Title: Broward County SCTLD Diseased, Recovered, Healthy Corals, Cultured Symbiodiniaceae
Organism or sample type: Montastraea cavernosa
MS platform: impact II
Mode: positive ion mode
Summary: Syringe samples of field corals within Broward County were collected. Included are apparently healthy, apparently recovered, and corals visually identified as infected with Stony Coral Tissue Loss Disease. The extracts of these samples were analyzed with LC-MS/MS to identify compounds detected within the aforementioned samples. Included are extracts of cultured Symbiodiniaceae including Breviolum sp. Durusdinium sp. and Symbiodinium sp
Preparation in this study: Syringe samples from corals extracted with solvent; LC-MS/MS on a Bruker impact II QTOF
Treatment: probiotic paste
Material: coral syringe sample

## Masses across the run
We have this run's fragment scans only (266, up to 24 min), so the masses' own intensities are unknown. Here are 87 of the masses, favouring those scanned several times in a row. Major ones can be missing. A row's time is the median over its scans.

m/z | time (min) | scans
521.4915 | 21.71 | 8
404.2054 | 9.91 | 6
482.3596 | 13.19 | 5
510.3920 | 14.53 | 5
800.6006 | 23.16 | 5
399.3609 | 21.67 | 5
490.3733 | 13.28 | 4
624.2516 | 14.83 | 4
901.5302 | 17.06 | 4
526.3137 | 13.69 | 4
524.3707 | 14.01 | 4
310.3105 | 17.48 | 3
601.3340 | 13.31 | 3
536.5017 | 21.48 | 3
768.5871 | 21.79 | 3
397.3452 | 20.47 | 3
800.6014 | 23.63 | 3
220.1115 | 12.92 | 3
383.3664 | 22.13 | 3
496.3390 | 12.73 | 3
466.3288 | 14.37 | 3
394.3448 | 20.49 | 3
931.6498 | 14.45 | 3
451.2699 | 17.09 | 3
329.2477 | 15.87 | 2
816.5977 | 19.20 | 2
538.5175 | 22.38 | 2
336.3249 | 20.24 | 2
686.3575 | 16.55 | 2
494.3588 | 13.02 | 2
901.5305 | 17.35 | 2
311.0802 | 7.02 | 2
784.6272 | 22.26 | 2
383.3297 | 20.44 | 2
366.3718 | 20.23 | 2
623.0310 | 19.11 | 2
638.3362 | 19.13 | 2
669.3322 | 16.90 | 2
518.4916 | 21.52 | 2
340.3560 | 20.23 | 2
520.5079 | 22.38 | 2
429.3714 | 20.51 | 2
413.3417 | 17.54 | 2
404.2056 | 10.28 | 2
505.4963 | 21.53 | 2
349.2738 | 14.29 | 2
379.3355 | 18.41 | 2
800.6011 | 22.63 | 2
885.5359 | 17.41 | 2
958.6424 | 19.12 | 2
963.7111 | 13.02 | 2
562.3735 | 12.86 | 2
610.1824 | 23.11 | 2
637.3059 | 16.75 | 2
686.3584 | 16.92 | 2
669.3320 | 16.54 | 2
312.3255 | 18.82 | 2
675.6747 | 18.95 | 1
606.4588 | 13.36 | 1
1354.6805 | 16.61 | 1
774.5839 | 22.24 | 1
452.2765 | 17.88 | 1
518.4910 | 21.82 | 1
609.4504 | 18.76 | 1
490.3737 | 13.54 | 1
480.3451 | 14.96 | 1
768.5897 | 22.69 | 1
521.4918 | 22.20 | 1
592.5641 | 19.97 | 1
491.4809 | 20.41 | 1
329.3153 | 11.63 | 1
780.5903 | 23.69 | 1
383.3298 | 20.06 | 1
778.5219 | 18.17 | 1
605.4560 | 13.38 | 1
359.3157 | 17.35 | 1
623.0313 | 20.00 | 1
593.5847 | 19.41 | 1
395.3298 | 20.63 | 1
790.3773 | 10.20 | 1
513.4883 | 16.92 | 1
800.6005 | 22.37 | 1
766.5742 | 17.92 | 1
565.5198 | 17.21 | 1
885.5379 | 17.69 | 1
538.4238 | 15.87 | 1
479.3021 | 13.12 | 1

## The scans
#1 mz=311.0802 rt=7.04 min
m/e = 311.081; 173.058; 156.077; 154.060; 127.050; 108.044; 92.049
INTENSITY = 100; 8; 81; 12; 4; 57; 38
[M+H]+, C12H14N4O4S, COc1cc(NS(=O)(=O)c2ccc(N)cc2)nc(OC)n1, Sulfadimethoxine [level 2].
Fragment ions: 311.081 C12H15N4O4S+ precursor; 156.077 C6H10N3O2+ from *Nc1cc(OC)nc(OC)n1; 154.060 C6H8N3O2+ from *Nc1cc(OC)nc(OC)n1; 127.050 C5H7N2O2+; 108.044 C6H6NO+; 92.049 C6H6N+ from *c1ccc(N)cc1

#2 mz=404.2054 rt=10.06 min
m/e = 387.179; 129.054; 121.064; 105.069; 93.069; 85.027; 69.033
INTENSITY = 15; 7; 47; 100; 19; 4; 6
Likely formula C22H26O6 ([M+NH4]+, ion C22H30NO6+). Confidence 0.96.
Candidates for C22H26O6 [M+NH4]+, with the chance of each: Cc1ccc(C2OC3COC(c4ccc(C)cc4)OC3C(C(O)CO)O2)cc1: 47%; Cc1ccc(C2OCC(C(O)C(O)C3COC(c4ccc(C)cc4)O3)O2)cc1: 9%; Cc1ccccc1C1OC2COC(c3ccccc3C)OC2C(C(O)CO)O1: 4%; Cc1ccc(C2OCC(C3OC(c4ccc(C)cc4)OC3C(O)CO)O2)cc1: 3%; none of these: 37%
Fragment ions: 387.179 C22H27O6+ (NH3 lost); 129.054 C6H9O3+; 121.064 C8H9O+; 105.069 C8H9+; 93.069 C7H9+; 85.027 C4H5O2+; 69.033 C4H5O+

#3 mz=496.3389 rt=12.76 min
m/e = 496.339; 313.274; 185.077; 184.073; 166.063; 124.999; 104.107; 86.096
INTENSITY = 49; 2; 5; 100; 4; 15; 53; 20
[M+H]+ of LPC 16:0, C24H50NO7P (rule-based lipid annotation).
Fragment ions: 496.339 C24H51NO7P+ precursor; 184.073 C5H15NO4P+; 124.999 C2H6O4P+; 104.107 C5H14NO+; 86.096 C5H12N+

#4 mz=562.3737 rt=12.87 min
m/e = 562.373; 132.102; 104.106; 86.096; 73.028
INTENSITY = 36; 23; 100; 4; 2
[M+H]+ of C32H51NO7; a weak lead is LDGCC 22:6, CCC=CCC=CCC=CCC=CCC=CCC=CCCC(=O)OCC(O)COC(OCC[N+](C)(C)C)C(=O)[O-] or something close to it. Confidence 0.67.
Fragment ions: 562.373 C32H52NO7+ precursor; 132.102 C6H14NO2+; 104.106 C5H14NO+

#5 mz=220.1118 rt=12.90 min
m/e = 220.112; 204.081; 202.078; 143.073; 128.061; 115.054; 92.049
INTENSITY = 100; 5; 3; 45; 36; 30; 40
Likely N-phenyl-2H-naphthalen-1-imine, C1=Cc2ccccc2C(=Nc2ccccc2)C1 (C16H13N, [M+H]+). Confidence 0.72. Class: Naphthalenes.
Candidates for C16H13N [M+H]+, with the chance of each: N-phenyl-2H-naphthalen-1-imine, C1=Cc2ccccc2C(=Nc2ccccc2)C1: 72%; N-phenyl-1H-naphthalen-2-imine, C1=Cc2ccccc2CC1=Nc1ccccc1: 6%; none of these: 22%
Fragment ions: 220.112 C16H14N+ precursor; 143.073 C10H9N+•; 128.061 C10H8+•; 115.054 C9H7+; 92.049 C6H6N+

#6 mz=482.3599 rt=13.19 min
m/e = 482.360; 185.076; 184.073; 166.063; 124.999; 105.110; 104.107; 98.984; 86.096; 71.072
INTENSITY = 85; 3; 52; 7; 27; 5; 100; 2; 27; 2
C24H52NO6P, seen as [M+H]+: LPC O-16:0.
Fragment ions: 482.360 C24H53NO6P+ precursor; 184.073 C5H15NO4P+; 166.063 C5H13NO3P+; 124.999 C2H6O4P+; 104.107 C5H14NO+; 98.984 H4O4P+; 86.096 C5H12N+

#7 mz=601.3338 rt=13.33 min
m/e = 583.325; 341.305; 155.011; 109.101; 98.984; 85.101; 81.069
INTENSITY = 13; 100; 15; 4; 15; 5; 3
Probably LPI 18:0, C27H53O12P, as [M+H]+. Confidence 0.85.
Fragment ions: 583.325 C27H52O11P+ (H2O lost); 341.305 C21H41O3+; 155.011 C3H8O5P+; 98.984 H4O4P+; 85.101 C6H13+

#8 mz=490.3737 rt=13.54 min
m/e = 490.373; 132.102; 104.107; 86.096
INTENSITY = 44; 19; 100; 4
Likely LDGCC 16:0, CCCCCCCCCCCCCCCC(=O)OCC(O)COC(OCC[N+](C)(C)C)C(=O)[O-] or a close isomer (C26H51NO7, [M+H]+). Confidence 0.84.
Fragment ions: 490.373 C26H52NO7+ precursor; 132.102 C6H14NO2+; 104.107 C5H14NO+

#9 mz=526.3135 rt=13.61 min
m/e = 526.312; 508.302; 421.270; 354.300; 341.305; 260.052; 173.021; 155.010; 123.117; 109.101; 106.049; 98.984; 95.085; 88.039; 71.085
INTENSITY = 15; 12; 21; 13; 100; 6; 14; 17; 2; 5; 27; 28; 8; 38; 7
[M+H]+ of C24H48NO9P. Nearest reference: LPS 18:0; the fit is partial. Branching and the place of the chain on the backbone are not determined.
Fragment ions: 526.312 C24H49NO9P+ precursor; 421.270 C21H42O6P+; 354.300 C21H40NO3+; 341.305 C21H41O3+; 173.021 C3H10O6P+; 155.010 C3H8O5P+; 123.117 C9H15+; 109.101 C8H13+; 106.049 C3H8NO3+; 98.984 H4O4P+; 95.085 C7H11+

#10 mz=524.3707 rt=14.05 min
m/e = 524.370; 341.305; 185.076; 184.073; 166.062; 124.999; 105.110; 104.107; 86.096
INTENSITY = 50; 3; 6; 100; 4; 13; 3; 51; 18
lysophosphatidylcholine; LPC 18:0; C26H54NO7P; [M+H]+. The spectrum gives chain length, not branching or attachment site.
Fragment ions: 524.370 C26H55NO7P+ precursor; 184.073 C5H15NO4P+; 124.999 C2H6O4P+; 104.107 C5H14NO+; 86.096 C5H12N+

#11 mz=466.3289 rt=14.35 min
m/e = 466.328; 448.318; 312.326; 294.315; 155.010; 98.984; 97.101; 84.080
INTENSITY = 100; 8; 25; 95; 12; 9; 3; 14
Likely formula C23H48NO6P ([M+H]+, ion C23H49NO6P+). Confidence 0.94.
Fragment ions: 466.328 C23H49NO6P+ precursor; 448.318 C23H47NO5P+ (H2O lost); 312.326 C20H42NO+; 294.315 C20H40N+; 155.010 C3H8O5P+; 98.984 H4O4P+; 84.080 C5H10N+

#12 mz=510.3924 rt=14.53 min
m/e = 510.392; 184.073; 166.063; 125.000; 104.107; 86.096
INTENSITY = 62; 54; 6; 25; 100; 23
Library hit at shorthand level: LPC O-18:0 | C26H56NO6P | [M+H]+. The spectrum gives chain length, not branching or attachment site.
Fragment ions: 510.392 C26H57NO6P+ precursor; 184.073 C5H15NO4P+; 166.063 C5H13NO3P+; 125.000 C2H6O4P+; 104.107 C5H14NO+; 86.096 C5H12N+

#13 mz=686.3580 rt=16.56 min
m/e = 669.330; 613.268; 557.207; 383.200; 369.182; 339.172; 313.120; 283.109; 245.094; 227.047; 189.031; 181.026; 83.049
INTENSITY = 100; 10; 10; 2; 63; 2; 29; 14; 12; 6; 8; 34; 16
Likely formula C34H54O9P2 ([M+NH4]+, ion C34H58NO9P2+). Confidence 0.78.
Fragment ions: 669.330 C34H55O9P2+ (NH3 lost); 613.268 C30H47O9P2+ (C4H11N lost); 557.207 C26H39O9P2+; 283.109 C14H20O4P+; 245.094 C11H18O4P+; 227.047 C10H12O4P+; 189.031 C7H10O4P+; 181.026 C5H10O5P+; 83.049 C5H7O+

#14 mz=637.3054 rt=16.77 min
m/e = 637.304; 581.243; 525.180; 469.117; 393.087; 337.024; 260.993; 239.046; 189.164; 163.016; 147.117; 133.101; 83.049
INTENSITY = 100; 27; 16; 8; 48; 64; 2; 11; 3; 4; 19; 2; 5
[M+H]+ of C33H50O8P2; best candidate, uncertain: CC(C)(C)c1ccc(OP2(=O)OCC3(CO2)COP(=O)(Oc2ccc(C(C)(C)C)cc2C(C)(C)C)OC3)c(C(C)(C)C)c1. Confidence 0.64.
Candidates for C33H50O8P2 [M+H]+, with the chance of each: CC(C)(C)c1ccc(OP2(=O)OCC3(CO2)COP(=O)(Oc2ccc(C(C)(C)C)cc2C(C)(C)C)OC3)c(C(C)(C)C)c1: 64%; none of these: 36%
Fragment ions: 637.304 C33H51O8P2+ precursor; 581.243 C29H43O8P2+ (C4H8 lost); 525.180 C25H35O8P2+; 469.117 C21H27O8P2+; 393.087 C15H23O8P2+; 239.046 C11H12O4P+; 189.164 C14H21+; 147.117 C11H15+; 83.049 C5H7O+

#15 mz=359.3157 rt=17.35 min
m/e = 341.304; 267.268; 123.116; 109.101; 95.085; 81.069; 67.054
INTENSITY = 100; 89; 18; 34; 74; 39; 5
Probably MG 18:0, C21H42O4, as [M+H]+. Confidence 0.72.
Fragment ions: 341.304 C21H41O3+ (H2O lost); 267.268 C18H35O+ (C3H8O3 lost); 123.116 C9H15+; 109.101 C8H13+; 95.085 C7H11+; 81.069 C6H9+; 67.054 C5H7+

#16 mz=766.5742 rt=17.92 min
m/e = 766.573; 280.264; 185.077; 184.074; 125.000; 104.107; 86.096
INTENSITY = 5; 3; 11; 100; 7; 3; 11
Lipid: PC O-36:5 (C44H80NO7P, [M+H]+).
Fragment ions: 766.573 C44H81NO7P+ precursor; 125.000 C2H6O4P+; 86.096 C5H12N+

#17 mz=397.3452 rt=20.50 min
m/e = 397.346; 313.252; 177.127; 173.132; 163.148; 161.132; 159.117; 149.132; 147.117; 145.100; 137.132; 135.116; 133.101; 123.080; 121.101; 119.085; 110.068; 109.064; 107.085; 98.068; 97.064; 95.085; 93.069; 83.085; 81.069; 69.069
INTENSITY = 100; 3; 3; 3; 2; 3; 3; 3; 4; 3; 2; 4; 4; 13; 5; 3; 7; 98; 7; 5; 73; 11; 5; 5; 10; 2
Likely formula C28H44O ([M+H]+, ion C28H45O+). Confidence 0.97.
Fragment ions: 397.346 C28H45O+ precursor; 147.117 C11H15+; 135.116 C10H15+; 133.101 C10H13+; 123.080 C8H11O+; 121.101 C9H13+; 109.064 C7H9O+; 107.085 C8H11+; 97.064 C6H9O+; 95.085 C7H11+; 93.069 C7H9+; 83.085 C6H11+; 81.069 C6H9+

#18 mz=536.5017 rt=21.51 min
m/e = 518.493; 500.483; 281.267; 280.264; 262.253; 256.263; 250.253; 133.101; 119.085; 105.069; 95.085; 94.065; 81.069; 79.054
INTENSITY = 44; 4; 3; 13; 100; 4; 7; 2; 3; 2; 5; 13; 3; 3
Likely formula C34H65NO3 ([M+H]+, ion C34H66NO3+). Confidence 0.95.
Fragment ions: 518.493 C34H64NO2+ (H2O lost); 500.483 C34H62NO+ (2 H2O lost); 280.264 C18H34NO+; 262.253 C18H32N+; 250.253 C17H32N+; 95.085 C7H11+; 94.065 C6H8N+

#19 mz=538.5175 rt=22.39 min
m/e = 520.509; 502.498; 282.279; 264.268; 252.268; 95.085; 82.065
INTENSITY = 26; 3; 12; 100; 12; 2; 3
The fragments point to ceramide: Cer 18:1;O2/16:0, C34H67NO3, [M+H]+. Double-bond positions are not determined.
Fragment ions: 520.509 C34H66NO2+ (H2O lost); 282.279 C18H36NO+; 264.268 C18H34N+; 252.268 C17H34N+

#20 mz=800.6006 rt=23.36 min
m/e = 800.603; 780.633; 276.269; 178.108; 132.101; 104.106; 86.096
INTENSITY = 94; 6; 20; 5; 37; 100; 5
Likely formula C48H81NO8 ([M+H]+, ion C48H82NO8+). Confidence 0.74.
Fragment ions: 800.603 C48H82NO8+ precursor; 276.269 C19H34N+; 178.108 C7H16NO4+; 132.101 C6H14NO2+; 104.106 C5H14NO+; 86.096 C5H12N+

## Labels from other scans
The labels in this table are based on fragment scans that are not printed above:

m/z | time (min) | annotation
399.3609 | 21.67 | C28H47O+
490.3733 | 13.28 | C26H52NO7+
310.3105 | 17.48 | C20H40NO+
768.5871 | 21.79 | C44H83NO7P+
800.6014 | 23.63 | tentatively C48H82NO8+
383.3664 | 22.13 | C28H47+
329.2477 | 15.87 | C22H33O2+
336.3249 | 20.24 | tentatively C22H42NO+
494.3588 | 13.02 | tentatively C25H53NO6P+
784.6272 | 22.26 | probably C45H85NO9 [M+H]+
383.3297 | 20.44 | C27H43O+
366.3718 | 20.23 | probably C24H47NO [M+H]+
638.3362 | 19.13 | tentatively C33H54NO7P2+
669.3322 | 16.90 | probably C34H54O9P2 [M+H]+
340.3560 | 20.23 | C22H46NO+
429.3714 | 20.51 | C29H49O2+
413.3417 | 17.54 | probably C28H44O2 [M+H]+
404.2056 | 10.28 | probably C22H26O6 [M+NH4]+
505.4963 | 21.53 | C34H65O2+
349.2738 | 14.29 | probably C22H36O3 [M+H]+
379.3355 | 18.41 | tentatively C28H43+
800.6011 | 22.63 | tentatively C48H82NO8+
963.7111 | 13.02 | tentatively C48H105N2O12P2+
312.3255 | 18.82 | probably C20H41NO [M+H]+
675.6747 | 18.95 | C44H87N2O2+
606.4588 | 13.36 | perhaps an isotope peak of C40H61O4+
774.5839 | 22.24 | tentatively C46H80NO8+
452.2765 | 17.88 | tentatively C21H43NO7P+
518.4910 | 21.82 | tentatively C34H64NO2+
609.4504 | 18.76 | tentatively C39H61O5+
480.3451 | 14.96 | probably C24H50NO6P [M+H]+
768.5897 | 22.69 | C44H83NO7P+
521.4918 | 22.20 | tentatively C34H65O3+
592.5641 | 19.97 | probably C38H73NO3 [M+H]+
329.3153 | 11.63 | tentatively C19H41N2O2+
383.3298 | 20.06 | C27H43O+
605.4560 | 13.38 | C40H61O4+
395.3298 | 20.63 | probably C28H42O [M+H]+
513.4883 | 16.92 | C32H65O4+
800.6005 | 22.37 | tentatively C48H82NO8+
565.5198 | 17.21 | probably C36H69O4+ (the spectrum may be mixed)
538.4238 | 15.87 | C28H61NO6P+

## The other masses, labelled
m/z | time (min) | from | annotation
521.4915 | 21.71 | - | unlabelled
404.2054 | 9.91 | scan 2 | probably C22H26O6 [M+NH4]+
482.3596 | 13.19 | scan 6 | putatively LPC O-16:0, C24H52NO6P [M+H]+
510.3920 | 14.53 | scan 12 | putatively LPC O-18:0, C26H56NO6P [M+H]+
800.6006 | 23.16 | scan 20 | probably C48H81NO8 [M+H]+
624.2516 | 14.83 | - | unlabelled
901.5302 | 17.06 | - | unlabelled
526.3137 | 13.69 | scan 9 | tentatively LPS 18:0 or an isomer, C24H48NO9P [M+H]+
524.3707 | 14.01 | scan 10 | LPC 18:0, C26H54NO7P [M+H]+
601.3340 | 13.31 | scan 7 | likely LPI 18:0, C27H53O12P [M+H]+
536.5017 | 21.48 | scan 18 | probably C34H65NO3 [M+H]+
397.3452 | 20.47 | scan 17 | probably C28H44O [M+H]+
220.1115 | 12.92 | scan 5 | likely N-phenyl-2H-naphthalen-1-imine, C16H13N [M+H]+
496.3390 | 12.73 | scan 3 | LPC 16:0, C24H50NO7P [M+H]+
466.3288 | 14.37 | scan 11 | probably C23H48NO6P [M+H]+
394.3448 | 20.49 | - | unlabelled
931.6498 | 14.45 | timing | probably [2M+H]+ of the molecule that gives 466.3288 (C23H48NO6P)
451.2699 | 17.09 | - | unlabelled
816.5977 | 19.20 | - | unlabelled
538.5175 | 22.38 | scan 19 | Cer 18:1;O2/16:0, C34H67NO3 [M+H]+
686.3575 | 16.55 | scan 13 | probably C34H54O9P2 [M+NH4]+
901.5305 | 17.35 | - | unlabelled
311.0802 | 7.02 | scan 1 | putatively Sulfadimethoxine, C12H14N4O4S [M+H]+, often an added standard
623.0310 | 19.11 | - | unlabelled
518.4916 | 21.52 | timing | probably [M+H-H2O]+ of the molecule that gives 536.5017 (C34H65NO3)
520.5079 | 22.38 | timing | probably [M+H-H2O]+ of the molecule that gives 538.5175 (Cer 18:1;O2/16:0)
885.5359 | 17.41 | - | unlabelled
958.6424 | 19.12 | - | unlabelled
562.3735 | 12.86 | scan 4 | tentatively LDGCC 22:6 or an isomer, C32H51NO7 [M+H]+
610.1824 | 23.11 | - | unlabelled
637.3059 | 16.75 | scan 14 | tentatively CC(C)(C)c1ccc(OP2(=O)OCC3(CO2)COP(=O)(Oc2ccc(C(C)(C)C)cc2C(C)(C)C)OC3)c(C(C)(C)C)c1, C33H50O8P2 [M+H]+, usually a lab contaminant
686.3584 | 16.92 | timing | probably [M+NH4]+ of the molecule that gives 669.3322 (C34H54O9P2)
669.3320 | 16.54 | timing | probably [M+H]+ of the molecule that gives 686.3575 (C34H54O9P2)
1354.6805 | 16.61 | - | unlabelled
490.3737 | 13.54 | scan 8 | likely LDGCC 16:0 or an isomer, C26H51NO7 [M+H]+
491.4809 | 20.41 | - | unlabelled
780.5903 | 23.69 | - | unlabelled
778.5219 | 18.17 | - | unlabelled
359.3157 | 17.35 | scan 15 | likely MG 18:0, C21H42O4 [M+H]+
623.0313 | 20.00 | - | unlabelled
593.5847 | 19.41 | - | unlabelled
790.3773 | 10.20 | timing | probably [2M+NH4]+ of the molecule that gives 404.2056 (C22H26O6)
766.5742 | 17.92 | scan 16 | PC O-36:5, C44H80NO7P [M+H]+
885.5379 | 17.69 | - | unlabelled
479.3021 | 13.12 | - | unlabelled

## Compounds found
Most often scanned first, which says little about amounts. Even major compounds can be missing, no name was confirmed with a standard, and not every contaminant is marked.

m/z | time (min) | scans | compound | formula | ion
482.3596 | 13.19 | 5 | putatively LPC O-16:0 | C24H52NO6P | [M+H]+
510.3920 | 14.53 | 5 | putatively LPC O-18:0 | C26H56NO6P | [M+H]+
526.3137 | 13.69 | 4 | tentatively LPS 18:0 or an isomer | C24H48NO9P | [M+H]+
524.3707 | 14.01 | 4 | LPC 18:0 | C26H54NO7P | [M+H]+
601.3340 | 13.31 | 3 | likely LPI 18:0 | C27H53O12P | [M+H]+
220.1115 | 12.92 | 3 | likely N-phenyl-2H-naphthalen-1-imine | C16H13N | [M+H]+
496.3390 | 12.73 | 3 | LPC 16:0 | C24H50NO7P | [M+H]+
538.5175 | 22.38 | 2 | Cer 18:1;O2/16:0 | C34H67NO3 | [M+H]+
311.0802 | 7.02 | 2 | putatively Sulfadimethoxine, often an added standard | C12H14N4O4S | [M+H]+
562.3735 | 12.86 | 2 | tentatively LDGCC 22:6 or an isomer | C32H51NO7 | [M+H]+
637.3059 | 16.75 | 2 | tentatively CC(C)(C)c1ccc(OP2(=O)OCC3(CO2)COP(=O)(Oc2ccc(C(C)(C)C)cc2C(C)(C)C)OC3)c(C(C)(C)C)c1, usually a lab contaminant | C33H50O8P2 | [M+H]+
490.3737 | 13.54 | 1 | likely LDGCC 16:0 or an isomer | C26H51NO7 | [M+H]+
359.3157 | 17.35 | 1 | likely MG 18:0 | C21H42O4 | [M+H]+
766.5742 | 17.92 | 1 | PC O-36:5 | C44H80NO7P | [M+H]+